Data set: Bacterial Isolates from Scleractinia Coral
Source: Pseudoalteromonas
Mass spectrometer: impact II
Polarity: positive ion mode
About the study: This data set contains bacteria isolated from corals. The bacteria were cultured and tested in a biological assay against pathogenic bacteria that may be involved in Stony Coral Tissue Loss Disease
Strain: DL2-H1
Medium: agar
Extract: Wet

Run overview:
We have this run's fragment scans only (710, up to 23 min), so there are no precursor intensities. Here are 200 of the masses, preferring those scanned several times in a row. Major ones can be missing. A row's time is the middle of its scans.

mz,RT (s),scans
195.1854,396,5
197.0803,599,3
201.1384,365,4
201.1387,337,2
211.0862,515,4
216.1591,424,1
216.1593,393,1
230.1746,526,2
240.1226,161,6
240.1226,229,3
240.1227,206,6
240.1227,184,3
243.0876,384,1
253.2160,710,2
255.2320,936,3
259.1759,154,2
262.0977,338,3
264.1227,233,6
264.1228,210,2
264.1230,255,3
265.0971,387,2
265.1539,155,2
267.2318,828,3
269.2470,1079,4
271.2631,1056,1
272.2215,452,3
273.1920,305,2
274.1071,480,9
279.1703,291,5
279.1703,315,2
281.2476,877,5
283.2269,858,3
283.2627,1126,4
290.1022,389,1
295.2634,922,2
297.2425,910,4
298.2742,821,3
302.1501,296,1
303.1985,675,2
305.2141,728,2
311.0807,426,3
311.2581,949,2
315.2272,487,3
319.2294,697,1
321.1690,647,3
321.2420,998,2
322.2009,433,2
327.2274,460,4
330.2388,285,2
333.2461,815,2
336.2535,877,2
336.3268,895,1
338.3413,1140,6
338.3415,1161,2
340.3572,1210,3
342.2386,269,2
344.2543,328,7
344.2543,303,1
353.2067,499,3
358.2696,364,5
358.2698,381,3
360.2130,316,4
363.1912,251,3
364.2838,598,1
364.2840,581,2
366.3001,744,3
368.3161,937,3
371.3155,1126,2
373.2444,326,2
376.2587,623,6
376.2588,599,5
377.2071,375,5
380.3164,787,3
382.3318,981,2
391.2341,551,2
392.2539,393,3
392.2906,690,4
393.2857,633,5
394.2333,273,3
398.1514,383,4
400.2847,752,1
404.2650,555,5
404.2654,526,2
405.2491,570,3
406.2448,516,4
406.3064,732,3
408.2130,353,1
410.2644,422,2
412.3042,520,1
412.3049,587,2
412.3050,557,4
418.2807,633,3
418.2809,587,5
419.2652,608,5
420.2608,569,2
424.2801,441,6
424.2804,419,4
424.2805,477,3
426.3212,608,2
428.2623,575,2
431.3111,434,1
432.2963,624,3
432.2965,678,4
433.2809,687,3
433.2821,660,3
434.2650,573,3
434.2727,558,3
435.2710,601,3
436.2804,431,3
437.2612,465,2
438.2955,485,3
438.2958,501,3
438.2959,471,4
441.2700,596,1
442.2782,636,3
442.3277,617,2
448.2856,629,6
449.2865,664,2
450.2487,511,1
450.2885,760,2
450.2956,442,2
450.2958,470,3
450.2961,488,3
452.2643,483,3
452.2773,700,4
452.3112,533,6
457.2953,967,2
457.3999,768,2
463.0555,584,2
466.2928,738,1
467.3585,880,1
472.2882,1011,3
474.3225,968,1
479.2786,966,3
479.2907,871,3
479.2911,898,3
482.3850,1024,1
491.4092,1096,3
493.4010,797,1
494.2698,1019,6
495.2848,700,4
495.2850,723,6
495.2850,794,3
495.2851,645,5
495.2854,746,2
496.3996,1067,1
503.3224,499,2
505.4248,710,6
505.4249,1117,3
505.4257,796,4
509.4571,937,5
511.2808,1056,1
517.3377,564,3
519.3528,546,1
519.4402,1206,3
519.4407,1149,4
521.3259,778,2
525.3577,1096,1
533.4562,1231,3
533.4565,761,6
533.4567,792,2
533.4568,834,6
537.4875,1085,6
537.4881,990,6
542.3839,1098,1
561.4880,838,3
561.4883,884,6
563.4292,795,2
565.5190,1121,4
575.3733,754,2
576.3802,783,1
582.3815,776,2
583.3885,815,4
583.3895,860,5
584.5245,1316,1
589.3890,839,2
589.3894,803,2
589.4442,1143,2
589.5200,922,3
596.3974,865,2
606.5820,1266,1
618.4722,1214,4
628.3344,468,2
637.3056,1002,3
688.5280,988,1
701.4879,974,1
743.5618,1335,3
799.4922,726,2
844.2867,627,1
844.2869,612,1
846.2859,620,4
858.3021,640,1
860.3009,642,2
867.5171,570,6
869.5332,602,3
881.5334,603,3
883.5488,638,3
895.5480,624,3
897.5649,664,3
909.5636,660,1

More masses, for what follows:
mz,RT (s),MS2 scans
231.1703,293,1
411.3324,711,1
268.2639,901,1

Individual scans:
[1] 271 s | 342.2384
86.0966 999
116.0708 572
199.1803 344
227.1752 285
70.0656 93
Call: Tentatively Ile-Ile-Pro, CCC(C)C(N)C(=O)NC(C(=O)N1CCCC1C(=O)O)C(C)CC or a related isomer (C17H31N3O4, [M+H]+). Estimated probability 0.53. Class: Carboxylic acids and derivatives.
Candidates for C17H31N3O4 [M+H]+, with the chance of each:
  Ile-Ile-Pro, CCC(C)C(N)C(=O)NC(C(=O)N1CCCC1C(=O)O)C(C)CC 0.25
  Ile-Leu-Pro, CCC(C)C(N)C(=O)NC(CC(C)C)C(=O)N1CCCC1C(=O)O 0.08
  Leu-Ile-Pro, CCC(C)C(NC(=O)C(N)CC(C)C)C(=O)N1CCCC1C(=O)O 0.05
  Leu-Leu-Pro, CC(C)CC(N)C(=O)NC(CC(C)C)C(=O)N1CCCC1C(=O)O 0.05
  none of these 0.57
Annotated peaks:
  227.1752 C12H23N2O2+ loss of C5H9NO2
  199.1803 C11H23N2O+ loss of C6H9NO3
  116.0708 C5H10NO2+
  86.0966 C5H12N+
  70.0656 C4H8N+

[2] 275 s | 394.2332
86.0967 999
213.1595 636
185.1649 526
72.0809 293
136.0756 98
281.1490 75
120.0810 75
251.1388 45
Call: Tentatively Leu-Val-Tyr, CC(C)CC(N)C(=O)NC(C(=O)NC(Cc1ccc(O)cc1)C(=O)O)C(C)C or a related isomer (C20H31N3O5, [M+H]+). Estimated probability 0.52. Class: Polypeptides.
Candidates for C20H31N3O5 [M+H]+, with the chance of each:
  Leu-Val-Tyr, CC(C)CC(N)C(=O)NC(C(=O)NC(Cc1ccc(O)cc1)C(=O)O)C(C)C 0.41
  Ile-Val-Tyr, CCC(C)C(N)C(=O)NC(C(=O)NC(Cc1ccc(O)cc1)C(=O)O)C(C)C 0.12
  none of these 0.47
Annotated peaks:
  281.1490 C14H21N2O4+ loss of C6H11NO
  251.1388 C13H19N2O3+ loss of C7H13NO2
  213.1595 C11H21N2O2+ loss of C9H11NO3
  185.1649 C10H21N2O+
  136.0756 C8H10NO+
  120.0810 C8H10N+
  86.0967 C5H12N+
  72.0809 C4H10N+

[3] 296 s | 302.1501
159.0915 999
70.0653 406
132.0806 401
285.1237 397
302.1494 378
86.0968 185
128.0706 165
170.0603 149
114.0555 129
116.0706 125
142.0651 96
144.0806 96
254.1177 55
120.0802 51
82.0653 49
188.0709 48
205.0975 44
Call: Likely trp-pro, NC(Cc1c[nH]c2ccccc12)C(=O)N1CCCC1C(=O)O or a close isomer (C16H19N3O3, [M+H]+). Estimated probability 0.81. Class: Carboxylic acids and derivatives.
Annotated peaks:
  302.1494 C16H20N3O3+ (precursor)
  285.1237 C16H17N2O3+ loss of NH3
  205.0975 C11H13N2O2+ loss of C5H7NO
  188.0709 C11H10NO2+ loss of C5H10N2O
  170.0603 C11H8NO+ loss of C5H12N2O2
  159.0915 C10H11N2+ loss of C6H9NO3
  144.0806 C10H10N+ loss of C6H10N2O3
  142.0651 C10H8N+ loss of C6H12N2O3
  132.0806 C9H10N+ loss of C7H10N2O3
  128.0706 C6H10NO2+ loss of C10H10N2O
  120.0802 C8H10N+ loss of C8H10N2O3
  116.0706 C5H10NO2+ loss of C11H10N2O
  114.0555 C5H8NO2+ loss of C11H12N2O
  86.0968 C5H12N+
  82.0653 C5H8N+
  70.0653 C4H8N+

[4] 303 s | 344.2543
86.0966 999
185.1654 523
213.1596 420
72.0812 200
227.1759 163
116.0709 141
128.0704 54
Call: Tentatively Val-Leu-Ile, CCC(C)C(NC(=O)C(CC(C)C)NC(=O)C(N)C(C)C)C(=O)O or a related isomer (C17H33N3O4, [M+H]+). Estimated probability 0.51.
Annotated peaks:
  227.1759 C12H23N2O2+ loss of C5H11NO2
  213.1596 C11H21N2O2+ loss of C6H13NO2
  185.1654 C10H21N2O+ loss of C7H13NO3
  128.0704 C6H10NO2+
  116.0709 C5H10NO2+
  86.0966 C5H12N+
  72.0812 C4H10N+

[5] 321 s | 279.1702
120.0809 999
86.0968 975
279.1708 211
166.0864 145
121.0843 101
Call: Likely H-Leu-Phe-OH, CC(C)CC(N)C(=O)NC(Cc1ccccc1)C(=O)O or a close isomer (C15H22N2O3, [M+H]+). Estimated probability 0.75. Class: Carboxylic acids and derivatives.
Candidates for C15H22N2O3 [M+H]+, with the chance of each:
  H-Leu-Phe-OH, CC(C)CC(N)C(=O)NC(Cc1ccccc1)C(=O)O 0.26
  H-Ile-Phe, CCC(C)C(N)C(=O)NC(Cc1ccccc1)C(=O)O 0.06
  none of these 0.68
Annotated peaks:
  279.1708 C15H23N2O3+ (precursor)
  166.0864 C9H12NO2+ loss of C6H11NO
  120.0809 C8H10N+ loss of C7H13NO3
  86.0968 C5H12N+ loss of C10H11NO3

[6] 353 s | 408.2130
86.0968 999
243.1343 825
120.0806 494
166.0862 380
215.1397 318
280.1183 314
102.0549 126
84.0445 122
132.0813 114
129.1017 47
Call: Tentatively Ile-Glu-Phe, CCC(C)C(N)C(=O)NC(CCC(=O)O)C(=O)NC(Cc1ccccc1)C(=O)O or a related isomer (C20H29N3O6, [M+H]+). Estimated probability 0.52.
Candidates for C20H29N3O6 [M+H]+, with the chance of each:
  Ile-Glu-Phe, CCC(C)C(N)C(=O)NC(CCC(=O)O)C(=O)NC(Cc1ccccc1)C(=O)O 0.34
  Leu-Glu-Phe, CC(C)CC(N)C(=O)NC(CCC(=O)O)C(=O)NC(Cc1ccccc1)C(=O)O 0.09
  Glu-Ile-Phe, CCC(C)C(NC(=O)C(N)CCC(=O)O)C(=O)NC(Cc1ccccc1)C(=O)O 0.04
  none of these 0.53
Annotated peaks:
  280.1183 C14H18NO5+ loss of C6H12N2O
  243.1343 C11H19N2O4+ loss of C9H11NO2
  215.1397 C10H19N2O3+ loss of C10H11NO3
  166.0862 C9H12NO2+
  132.0813 C9H10N+
  129.1017 C6H13N2O+
  120.0806 C8H10N+
  102.0549 C4H8NO2+
  86.0968 C5H12N+
  84.0445 C4H6NO+

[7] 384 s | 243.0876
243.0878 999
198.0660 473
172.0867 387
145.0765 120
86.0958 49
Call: lumichrome, Cc1cc2nc3[nH]c(=O)[nH]c(=O)c3nc2cc1C; C12H10N4O2, [M+H]+. No standard was run. Estimated probability 0.94. Class: Pteridines and derivatives.
Candidates for C12H10N4O2 [M+H]+, with the chance of each:
  lumichrome, Cc1cc2nc3[nH]c(=O)[nH]c(=O)c3nc2cc1C 0.94
  none of these 0.06
Annotated peaks:
  243.0878 C12H11N4O2+ (precursor)
  198.0660 C11H8N3O+ loss of CH3NO
  172.0867 C10H10N3+ loss of C2HNO2
  145.0765 C9H9N2+ loss of C3H2N2O2

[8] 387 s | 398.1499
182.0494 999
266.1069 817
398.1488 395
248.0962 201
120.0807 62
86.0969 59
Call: Likely 2-Methylthioribosyl-trans-zeatin, CSc1nc(NCC=C(C)CO)c2ncn(C3OC(CO)C(O)C3O)c2n1 (C16H23N5O5S, [M+H]+). Estimated probability 0.70.
Candidates for C16H23N5O5S [M+H]+, with the chance of each:
  2-Methylthioribosyl-trans-zeatin, CSc1nc(NCC=C(C)CO)c2ncn(C3OC(CO)C(O)C3O)c2n1 0.70
  none of these 0.30
Annotated peaks:
  398.1488 C16H24N5O5S+ (precursor)
  266.1069 C11H16N5OS+ (piece *n1cnc2c(NCC=C(C)CO)nc(SC)nc21)
  182.0494 C6H8N5S+
  120.0807 C8H10N+
  86.0969 C5H12N+

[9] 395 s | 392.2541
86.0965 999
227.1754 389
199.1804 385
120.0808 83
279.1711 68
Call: Tentatively Leu-Leu-Phe, CC(C)CC(N)C(=O)NC(CC(C)C)C(=O)NC(Cc1ccccc1)C(=O)O or a related isomer (C21H33N3O4, [M+H]+). Estimated probability 0.52. Class: Polypeptides.
Candidates for C21H33N3O4 [M+H]+, with the chance of each:
  Leu-Leu-Phe, CC(C)CC(N)C(=O)NC(CC(C)C)C(=O)NC(Cc1ccccc1)C(=O)O 0.21
  Ile-Leu-Phe, CCC(C)C(N)C(=O)NC(CC(C)C)C(=O)NC(Cc1ccccc1)C(=O)O 0.05
  Leu-Ile-Phe, CCC(C)C(NC(=O)C(N)CC(C)C)C(=O)NC(Cc1ccccc1)C(=O)O 0.05
  Ile-Ile-Phe, CCC(C)C(N)C(=O)NC(C(=O)NC(Cc1ccccc1)C(=O)O)C(C)CC 0.04
  none of these 0.65
Annotated peaks:
  279.1711 C15H23N2O3+ loss of C6H11NO
  227.1754 C12H23N2O2+ loss of C9H11NO2
  199.1804 C11H23N2O+ loss of C10H11NO3
  120.0808 C8H10N+
  86.0965 C5H12N+

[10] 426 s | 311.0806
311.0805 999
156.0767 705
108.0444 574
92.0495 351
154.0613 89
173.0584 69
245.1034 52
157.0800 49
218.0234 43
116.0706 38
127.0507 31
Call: [M+H]+, C12H14N4O4S, c1(OC)nc(NS(=O)(=O)c2ccc(N)cc2)cc(OC)n1, Sulfadimethoxine [level 2].
Annotated peaks:
  311.0805 C12H15N4O4S+ (precursor)
  245.1034 C12H13N4O2+ loss of H2O2S
  218.0234 C6H8N3O4S+ (piece *S(=O)(=O)Nc1cc(OC)nc(OC)n1)
  156.0767 C6H10N3O2+ (piece *Nc1cc(OC)nc(OC)n1)
  154.0613 C6H8N3O2+ (piece *Nc1cc(OC)nc(OC)n1)
  127.0507 C5H7N2O2+ loss of C7H8N2O2S
  108.0444 C6H6NO+
  92.0495 C6H6N+ (piece *c1ccc(N)cc1)

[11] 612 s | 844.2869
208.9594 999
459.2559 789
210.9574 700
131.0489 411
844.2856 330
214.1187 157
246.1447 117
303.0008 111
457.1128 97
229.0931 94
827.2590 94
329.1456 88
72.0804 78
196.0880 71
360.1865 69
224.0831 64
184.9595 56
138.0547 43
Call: Tentatively Philipimycin, CCC(C)C1NC(=O)C(CC(N)=O)NC(=O)C(CC(N)=O)NC(=O)C(C(C)C)NC(=O)C(NC(=O)C=CC=CC=CC=Cc2ccc(O)c(Br)c2)C(C)OC1=O or a related isomer (C38H50BrN7O10, [M+H]+). Estimated probability 0.51.
Candidates for C38H50BrN7O10 [M+H]+, with the chance of each:
  Philipimycin, CCC(C)C1NC(=O)C(CC(N)=O)NC(=O)C(CC(N)=O)NC(=O)C(C(C)C)NC(=O)C(NC(=O)C=CC=CC=CC=Cc2ccc(O)c(Br)c2)C(C)OC1=O 0.14
  Bromoalterochromide A', CC(C)CC1NC(=O)C(CC(N)=O)NC(=O)C(CC(N)=O)NC(=O)C(C(C)C)NC(=O)C(NC(=O)C=CC=CC=CC=Cc2ccc(O)c(Br)c2)C(C)OC1=O 0.11
  none of these 0.75
Annotated peaks:
  844.2856 C38H51BrN7O10+ (precursor)
  827.2590 C38H48BrN6O10+ loss of NH3
  214.1187 C9H16N3O3+
  208.9594 C9H6BrO+
  184.9595 C7H6BrO+
  138.0547 C7H8NO2+
  131.0489 C9H7O+
  72.0804 C4H10N+

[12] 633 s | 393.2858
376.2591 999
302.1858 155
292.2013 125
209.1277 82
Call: Tentatively CC(C)(C)C(=O)Nc1cc(NC(=O)C(C)(C)C)cc(NC(=O)C(C)(C)C)c1 (C21H33N3O3, [M+NH4]+). Estimated probability 0.65. Class: Benzene and substituted derivatives.
Candidates for C21H33N3O3 [M+NH4]+, with the chance of each:
  CC(C)(C)C(=O)Nc1cc(NC(=O)C(C)(C)C)cc(NC(=O)C(C)(C)C)c1 0.65
  N-[3,5-bis(2-methylbutanoylamino)phenyl]-2-methylbutanamide, CCC(C)C(=O)Nc1cc(NC(=O)C(C)CC)cc(NC(=O)C(C)CC)c1 0.05
  none of these 0.30
Annotated peaks:
  376.2591 C21H34N3O3+ loss of NH3
  302.1858 C19H26O3+•
  292.2013 C16H26N3O2+ loss of C5H11NO
  209.1277 C11H17N2O2+ loss of C10H20N2O

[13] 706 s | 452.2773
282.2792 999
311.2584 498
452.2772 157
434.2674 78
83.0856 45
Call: Lipid: LPE 16:1 (C21H42NO7P, [M+H]+).
Annotated peaks:
  452.2772 C21H43NO7P+ (precursor)
  434.2674 C21H41NO6P+ loss of H2O
  311.2584 C19H35O3+ loss of C2H8NO4P
  282.2792 C18H36NO+ loss of C3H7O6P
  83.0856 C6H11+

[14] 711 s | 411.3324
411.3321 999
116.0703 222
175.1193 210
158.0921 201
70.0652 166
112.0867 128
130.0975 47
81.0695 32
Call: Tentatively the lipid FA 16:1 amide of arginine (C22H42N4O3, [M+H]+). Estimated probability 0.65.
Annotated peaks:
  411.3321 C22H43N4O3+ (precursor)
  175.1193 C6H15N4O2+
  158.0921 C6H12N3O2+
  130.0975 C5H12N3O+
  116.0703 C5H10NO2+
  112.0867 C5H10N3+
  81.0695 C6H9+
  70.0652 C4H8N+

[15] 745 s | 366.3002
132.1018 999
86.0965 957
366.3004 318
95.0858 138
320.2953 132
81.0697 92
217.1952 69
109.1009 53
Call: [M+H]+ of FA 16:2 amide of leucine, C22H39NO3; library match, given at the level the spectrum supports.
Annotated peaks:
  366.3004 C22H40NO3+ (precursor)
  320.2953 C21H38NO+ loss of CH2O2
  217.1952 C16H25+ loss of C6H15NO3
  132.1018 C6H14NO2+
  109.1009 C8H13+
  95.0858 C7H11+
  86.0965 C5H12N+
  81.0697 C6H9+

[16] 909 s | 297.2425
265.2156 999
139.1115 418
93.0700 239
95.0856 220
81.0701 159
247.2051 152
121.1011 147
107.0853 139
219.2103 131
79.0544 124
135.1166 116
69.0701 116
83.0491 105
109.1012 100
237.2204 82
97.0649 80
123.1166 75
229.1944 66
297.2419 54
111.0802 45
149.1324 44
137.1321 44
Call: Tentatively the lipid FA 17:2;O methyl ester (C18H32O3, [M+H]+). Estimated probability 0.77.
Annotated peaks:
  297.2419 C18H33O3+ (precursor)
  265.2156 C17H29O2+ loss of CH4O
  247.2051 C17H27O+
  237.2204 C16H29O+ loss of C2H4O2
  229.1944 C17H25+
  219.2103 C16H27+ loss of C2H6O3
  149.1324 C11H17+ loss of C7H16O3
  139.1115 C9H15O+ loss of C9H18O2
  137.1321 C10H17+ loss of C8H16O3
  135.1166 C10H15+ loss of C8H18O3
  123.1166 C9H15+ loss of C9H18O3
  121.1011 C9H13+ loss of C9H20O3
  111.0802 C7H11O+ loss of C11H22O2
  109.1012 C8H13+ loss of C10H20O3
  107.0853 C8H11+ loss of C10H22O3
  97.0649 C6H9O+
  95.0856 C7H11+
  93.0700 C7H9+
  83.0491 C5H7O+
  81.0701 C6H9+
  79.0544 C6H7+
  69.0701 C5H9+

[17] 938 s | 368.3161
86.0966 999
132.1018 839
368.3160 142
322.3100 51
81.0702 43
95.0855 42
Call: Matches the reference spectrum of FA 16:1 amide of leucine: C22H41NO3, ion [M+H]+. Class: N-acyl amide.
Annotated peaks:
  368.3160 C22H42NO3+ (precursor)
  322.3100 C21H40NO+ loss of CH2O2
  132.1018 C6H14NO2+
  95.0855 C7H11+
  86.0966 C5H12N+
  81.0702 C6H9+

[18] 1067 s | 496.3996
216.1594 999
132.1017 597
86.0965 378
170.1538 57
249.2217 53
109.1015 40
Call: Tentatively Orlistat, CCCCCCCCCCCC(CC1OC(=O)C1CCCCCC)OC(=O)C(CC(C)C)NC=O or a related isomer (C29H53NO5, [M+H]+). Estimated probability 0.57. Class: Carboxylic acids and derivatives.
Candidates for C29H53NO5 [M+H]+, with the chance of each:
  Orlistat, CCCCCCCCCCCC(CC1OC(=O)C1CCCCCC)OC(=O)C(CC(C)C)NC=O 0.11
  CCCCCCCCCCCC1CC(OC(=O)C(CC(C)C)NC=O)C(CCCCCC)C(=O)O1 0.08
  CCCCCCC1C(=O)OC1CCCCCCCCCCCC(C)OC(=O)C(CC(C)C)NC=O 0.06
  CCCCCCCCCCCC(CC1OC(=O)C1CCCCCC)OC(=O)C(NC=O)C(C)CC 0.05
  none of these 0.70
Annotated peaks:
  249.2217 C17H29O+
  216.1594 C11H22NO3+
  170.1538 C10H20NO+
  132.1017 C6H14NO2+
  109.1015 C8H13+
  86.0965 C5H12N+

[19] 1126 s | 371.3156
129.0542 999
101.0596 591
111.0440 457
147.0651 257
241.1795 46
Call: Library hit: Di(2-ethylhexyl) adipate; C22H42O4; [M+H]+; O(CC(CC)CCCC)C(=O)CCCCC(=O)OCC(CC)CCCC.
Annotated peaks:
  241.1795 C14H25O3+ (piece *C(=O)CCCCC(=O)OCC(CC)CCCC)
  147.0651 C6H11O4+
  129.0542 C6H9O3+
  111.0440 C6H7O2+
  101.0596 C5H9O2+

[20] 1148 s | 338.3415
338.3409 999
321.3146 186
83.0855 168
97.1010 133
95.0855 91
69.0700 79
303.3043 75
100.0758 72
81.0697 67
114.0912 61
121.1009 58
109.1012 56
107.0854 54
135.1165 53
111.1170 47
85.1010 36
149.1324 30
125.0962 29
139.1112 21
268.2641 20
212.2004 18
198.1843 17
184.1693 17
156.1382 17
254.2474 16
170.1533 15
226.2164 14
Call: [M+H]+ of C22H43NO. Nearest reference: FA 22:1 amide; the fit is partial.
Annotated peaks:
  338.3409 C22H44NO+ (precursor)
  321.3146 C22H41O+ loss of NH3
  303.3043 C22H39+ loss of H2O + NH3
  268.2641 C17H34NO+ loss of C5H10
  254.2474 C16H32NO+ loss of C6H12
  226.2164 C14H28NO+ loss of C8H16
  212.2004 C13H26NO+ loss of C9H18
  198.1843 C12H24NO+ loss of C10H20
  170.1533 C10H20NO+ loss of C12H24
  156.1382 C9H18NO+ loss of C13H26
  149.1324 C11H17+
  139.1112 C9H15O+ loss of C13H29N
  135.1165 C10H15+
  125.0962 C8H13O+
  121.1009 C9H13+
  114.0912 C6H12NO+
  111.1170 C8H15+
  109.1012 C8H13+
  107.0854 C8H11+
  100.0758 C5H10NO+
  97.1010 C7H13+
  95.0855 C7H11+
  85.1010 C6H13+
  83.0855 C6H11+
  81.0697 C6H9+
  69.0700 C5H9+

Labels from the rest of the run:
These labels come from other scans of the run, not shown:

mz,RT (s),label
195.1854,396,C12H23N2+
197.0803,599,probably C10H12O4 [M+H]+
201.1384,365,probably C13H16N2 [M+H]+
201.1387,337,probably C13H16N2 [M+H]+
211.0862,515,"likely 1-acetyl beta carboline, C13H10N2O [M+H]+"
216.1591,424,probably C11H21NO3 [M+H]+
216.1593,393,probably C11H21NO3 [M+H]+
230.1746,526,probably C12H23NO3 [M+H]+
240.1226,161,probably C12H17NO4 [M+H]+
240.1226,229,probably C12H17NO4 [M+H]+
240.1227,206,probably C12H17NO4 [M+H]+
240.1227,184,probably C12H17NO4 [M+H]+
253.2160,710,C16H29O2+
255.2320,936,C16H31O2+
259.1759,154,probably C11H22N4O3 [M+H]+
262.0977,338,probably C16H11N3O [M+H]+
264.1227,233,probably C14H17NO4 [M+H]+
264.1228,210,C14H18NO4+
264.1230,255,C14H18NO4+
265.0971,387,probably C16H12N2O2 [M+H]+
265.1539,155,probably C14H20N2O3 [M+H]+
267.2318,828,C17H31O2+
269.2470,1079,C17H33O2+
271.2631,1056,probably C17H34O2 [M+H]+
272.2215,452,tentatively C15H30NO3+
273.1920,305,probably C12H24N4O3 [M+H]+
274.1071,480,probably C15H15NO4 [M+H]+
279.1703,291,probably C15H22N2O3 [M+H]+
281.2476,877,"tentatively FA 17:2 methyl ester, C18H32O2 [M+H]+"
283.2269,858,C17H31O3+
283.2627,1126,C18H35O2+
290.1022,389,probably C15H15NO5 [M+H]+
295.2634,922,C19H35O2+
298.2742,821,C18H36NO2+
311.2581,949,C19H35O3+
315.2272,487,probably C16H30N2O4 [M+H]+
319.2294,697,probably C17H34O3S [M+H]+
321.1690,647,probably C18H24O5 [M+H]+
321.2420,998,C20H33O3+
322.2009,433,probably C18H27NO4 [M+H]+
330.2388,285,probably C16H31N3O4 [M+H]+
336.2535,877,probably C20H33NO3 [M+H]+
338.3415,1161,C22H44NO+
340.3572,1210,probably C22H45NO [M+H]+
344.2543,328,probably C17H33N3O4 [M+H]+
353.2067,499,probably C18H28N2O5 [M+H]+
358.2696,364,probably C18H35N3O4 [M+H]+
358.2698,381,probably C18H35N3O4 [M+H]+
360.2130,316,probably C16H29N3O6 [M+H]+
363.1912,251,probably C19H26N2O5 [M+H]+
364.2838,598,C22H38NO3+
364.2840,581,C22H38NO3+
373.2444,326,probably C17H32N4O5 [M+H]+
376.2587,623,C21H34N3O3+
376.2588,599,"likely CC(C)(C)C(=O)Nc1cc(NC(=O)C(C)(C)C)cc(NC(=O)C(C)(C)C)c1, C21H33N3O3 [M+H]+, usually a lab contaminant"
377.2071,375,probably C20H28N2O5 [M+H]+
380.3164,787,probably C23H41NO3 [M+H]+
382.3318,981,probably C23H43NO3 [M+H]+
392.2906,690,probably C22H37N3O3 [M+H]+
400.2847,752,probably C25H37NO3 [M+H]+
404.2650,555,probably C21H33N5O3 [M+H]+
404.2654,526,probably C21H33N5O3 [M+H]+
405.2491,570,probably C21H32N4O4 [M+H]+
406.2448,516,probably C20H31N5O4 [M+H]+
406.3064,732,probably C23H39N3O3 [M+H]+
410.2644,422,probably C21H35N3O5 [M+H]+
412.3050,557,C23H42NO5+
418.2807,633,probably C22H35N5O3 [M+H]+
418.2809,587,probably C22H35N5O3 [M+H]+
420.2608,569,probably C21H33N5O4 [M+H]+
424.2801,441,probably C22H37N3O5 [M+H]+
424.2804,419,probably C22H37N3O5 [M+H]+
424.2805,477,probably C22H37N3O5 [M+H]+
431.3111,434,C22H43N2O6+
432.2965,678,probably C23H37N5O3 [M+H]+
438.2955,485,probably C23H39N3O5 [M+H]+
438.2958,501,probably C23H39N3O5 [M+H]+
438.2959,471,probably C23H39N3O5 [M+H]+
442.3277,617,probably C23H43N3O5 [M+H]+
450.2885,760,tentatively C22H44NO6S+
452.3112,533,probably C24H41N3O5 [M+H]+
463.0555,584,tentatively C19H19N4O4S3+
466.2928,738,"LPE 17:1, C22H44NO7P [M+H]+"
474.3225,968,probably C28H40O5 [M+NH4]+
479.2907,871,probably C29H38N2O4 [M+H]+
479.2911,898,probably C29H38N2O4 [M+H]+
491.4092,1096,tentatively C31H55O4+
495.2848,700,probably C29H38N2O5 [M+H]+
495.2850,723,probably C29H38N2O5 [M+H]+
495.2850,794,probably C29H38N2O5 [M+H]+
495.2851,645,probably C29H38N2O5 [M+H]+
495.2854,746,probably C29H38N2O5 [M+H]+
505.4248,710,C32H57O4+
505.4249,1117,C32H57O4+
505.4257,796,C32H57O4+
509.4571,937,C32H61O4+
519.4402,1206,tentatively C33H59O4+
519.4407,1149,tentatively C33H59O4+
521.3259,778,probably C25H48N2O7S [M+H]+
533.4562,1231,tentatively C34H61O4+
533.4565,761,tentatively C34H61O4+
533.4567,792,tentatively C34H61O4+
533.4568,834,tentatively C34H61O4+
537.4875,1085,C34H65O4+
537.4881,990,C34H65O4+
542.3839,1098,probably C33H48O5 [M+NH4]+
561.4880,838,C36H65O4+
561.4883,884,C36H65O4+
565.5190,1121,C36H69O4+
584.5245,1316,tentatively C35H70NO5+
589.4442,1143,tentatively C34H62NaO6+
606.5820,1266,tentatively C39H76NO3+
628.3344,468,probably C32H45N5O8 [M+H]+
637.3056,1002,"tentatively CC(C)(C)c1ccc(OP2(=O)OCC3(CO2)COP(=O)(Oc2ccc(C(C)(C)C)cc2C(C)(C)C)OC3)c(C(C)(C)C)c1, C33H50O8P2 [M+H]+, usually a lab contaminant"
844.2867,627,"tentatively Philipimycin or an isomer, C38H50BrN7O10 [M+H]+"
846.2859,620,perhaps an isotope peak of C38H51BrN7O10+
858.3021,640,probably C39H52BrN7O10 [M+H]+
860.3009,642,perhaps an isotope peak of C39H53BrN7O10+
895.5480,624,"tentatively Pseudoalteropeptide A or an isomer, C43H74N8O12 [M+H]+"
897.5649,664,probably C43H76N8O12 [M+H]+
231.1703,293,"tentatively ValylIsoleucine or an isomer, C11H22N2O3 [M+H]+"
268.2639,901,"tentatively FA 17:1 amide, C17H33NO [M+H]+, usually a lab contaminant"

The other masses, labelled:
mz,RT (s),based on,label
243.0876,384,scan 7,"lumichrome, C12H10N4O2 [M+H]+"
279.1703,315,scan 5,"likely H-Leu-Phe-OH or an isomer, C15H22N2O3 [M+H]+"
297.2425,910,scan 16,"tentatively FA 17:2;O methyl ester, C18H32O3 [M+H]+"
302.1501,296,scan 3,"likely trp-pro or an isomer, C16H19N3O3 [M+H]+"
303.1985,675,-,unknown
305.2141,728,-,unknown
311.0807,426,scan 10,"putatively Sulfadimethoxine, C12H14N4O4S [M+H]+, often an added standard"
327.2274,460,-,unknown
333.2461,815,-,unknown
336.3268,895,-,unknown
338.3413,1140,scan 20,"tentatively FA 22:1 amide or an isomer, C22H43NO [M+H]+, usually a lab contaminant"
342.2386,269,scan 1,"tentatively Ile-Ile-Pro or an isomer, C17H31N3O4 [M+H]+"
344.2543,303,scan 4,"tentatively Val-Leu-Ile or an isomer, C17H33N3O4 [M+H]+"
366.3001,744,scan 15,"putatively FA 16:2 amide of leucine, C22H39NO3 [M+H]+"
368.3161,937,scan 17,"putatively FA 16:1 amide of leucine, C22H41NO3 [M+H]+"
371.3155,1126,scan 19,"putatively Di(2-ethylhexyl) adipate, C22H42O4 [M+H]+, usually a lab contaminant"
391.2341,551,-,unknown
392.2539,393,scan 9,"tentatively Leu-Leu-Phe or an isomer, C21H33N3O4 [M+H]+"
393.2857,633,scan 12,"tentatively CC(C)(C)C(=O)Nc1cc(NC(=O)C(C)(C)C)cc(NC(=O)C(C)(C)C)c1, C21H33N3O3 [M+NH4]+, usually a lab contaminant"
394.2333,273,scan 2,"tentatively Leu-Val-Tyr or an isomer, C20H31N3O5 [M+H]+"
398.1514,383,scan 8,"likely 2-Methylthioribosyl-trans-zeatin, C16H23N5O5S [M+H]+"
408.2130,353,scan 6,"tentatively Ile-Glu-Phe or an isomer, C20H29N3O6 [M+H]+"
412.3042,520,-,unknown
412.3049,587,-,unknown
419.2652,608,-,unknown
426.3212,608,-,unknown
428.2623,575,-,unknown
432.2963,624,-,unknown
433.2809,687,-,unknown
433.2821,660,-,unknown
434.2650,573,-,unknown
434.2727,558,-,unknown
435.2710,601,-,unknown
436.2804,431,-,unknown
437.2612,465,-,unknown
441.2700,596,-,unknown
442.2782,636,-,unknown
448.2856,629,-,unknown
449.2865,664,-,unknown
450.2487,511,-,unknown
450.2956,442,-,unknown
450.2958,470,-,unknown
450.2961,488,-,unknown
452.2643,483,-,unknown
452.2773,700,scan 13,"LPE 16:1, C21H42NO7P [M+H]+"
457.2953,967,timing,probably [M+H]+ of the molecule that gives 474.3225 (C28H40O5)
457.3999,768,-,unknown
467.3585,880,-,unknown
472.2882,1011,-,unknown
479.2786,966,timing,probably [M+Na]+ of the molecule that gives 474.3225 (C28H40O5)
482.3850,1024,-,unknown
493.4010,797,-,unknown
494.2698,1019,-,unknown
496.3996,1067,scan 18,"tentatively Orlistat or an isomer, C29H53NO5 [M+H]+"
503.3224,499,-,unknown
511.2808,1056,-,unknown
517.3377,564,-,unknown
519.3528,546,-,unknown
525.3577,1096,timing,probably [M+H]+ of the molecule that gives 542.3839 (C33H48O5)
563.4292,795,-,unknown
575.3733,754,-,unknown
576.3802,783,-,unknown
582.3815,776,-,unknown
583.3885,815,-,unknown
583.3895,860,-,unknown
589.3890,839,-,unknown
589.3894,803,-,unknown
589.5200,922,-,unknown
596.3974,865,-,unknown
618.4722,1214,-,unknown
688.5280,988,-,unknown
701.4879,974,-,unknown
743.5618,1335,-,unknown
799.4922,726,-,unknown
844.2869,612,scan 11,"tentatively Philipimycin or an isomer, C38H50BrN7O10 [M+H]+"
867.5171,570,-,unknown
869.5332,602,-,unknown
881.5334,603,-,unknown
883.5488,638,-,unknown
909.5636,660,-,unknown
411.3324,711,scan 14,"tentatively FA 16:1 amide of arginine, C22H42N4O3 [M+H]+"

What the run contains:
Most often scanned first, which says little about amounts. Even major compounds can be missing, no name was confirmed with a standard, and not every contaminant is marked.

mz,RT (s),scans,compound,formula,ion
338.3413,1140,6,"tentatively FA 22:1 amide or an isomer, usually a lab contaminant",C22H43NO,[M+H]+
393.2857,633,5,"tentatively CC(C)(C)C(=O)Nc1cc(NC(=O)C(C)(C)C)cc(NC(=O)C(C)(C)C)c1, usually a lab contaminant",C21H33N3O3,[M+NH4]+
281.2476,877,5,tentatively FA 17:2 methyl ester,C18H32O2,[M+H]+
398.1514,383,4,likely 2-Methylthioribosyl-trans-zeatin,C16H23N5O5S,[M+H]+
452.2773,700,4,LPE 16:1,C21H42NO7P,[M+H]+
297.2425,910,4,tentatively FA 17:2;O methyl ester,C18H32O3,[M+H]+
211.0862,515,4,likely 1-acetyl beta carboline,C13H10N2O,[M+H]+
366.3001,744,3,putatively FA 16:2 amide of leucine,C22H39NO3,[M+H]+
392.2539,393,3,tentatively Leu-Leu-Phe or an isomer,C21H33N3O4,[M+H]+
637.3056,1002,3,"tentatively CC(C)(C)c1ccc(OP2(=O)OCC3(CO2)COP(=O)(Oc2ccc(C(C)(C)C)cc2C(C)(C)C)OC3)c(C(C)(C)C)c1, usually a lab contaminant",C33H50O8P2,[M+H]+
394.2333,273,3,tentatively Leu-Val-Tyr or an isomer,C20H31N3O5,[M+H]+
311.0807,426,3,"putatively Sulfadimethoxine, often an added standard",C12H14N4O4S,[M+H]+
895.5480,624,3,tentatively Pseudoalteropeptide A or an isomer,C43H74N8O12,[M+H]+
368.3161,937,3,putatively FA 16:1 amide of leucine,C22H41NO3,[M+H]+
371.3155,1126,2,"putatively Di(2-ethylhexyl) adipate, usually a lab contaminant",C22H42O4,[M+H]+
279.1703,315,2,likely H-Leu-Phe-OH or an isomer,C15H22N2O3,[M+H]+
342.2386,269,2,tentatively Ile-Ile-Pro or an isomer,C17H31N3O4,[M+H]+
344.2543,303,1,tentatively Val-Leu-Ile or an isomer,C17H33N3O4,[M+H]+
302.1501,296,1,likely trp-pro or an isomer,C16H19N3O3,[M+H]+
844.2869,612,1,tentatively Philipimycin or an isomer,C38H50BrN7O10,[M+H]+
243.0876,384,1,lumichrome,C12H10N4O2,[M+H]+
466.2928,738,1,LPE 17:1,C22H44NO7P,[M+H]+
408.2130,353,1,tentatively Ile-Glu-Phe or an isomer,C20H29N3O6,[M+H]+
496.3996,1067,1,tentatively Orlistat or an isomer,C29H53NO5,[M+H]+
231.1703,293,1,tentatively ValylIsoleucine or an isomer,C11H22N2O3,[M+H]+
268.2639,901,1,"tentatively FA 17:1 amide, usually a lab contaminant",C17H33NO,[M+H]+
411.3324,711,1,tentatively FA 16:1 amide of arginine,C22H42N4O3,[M+H]+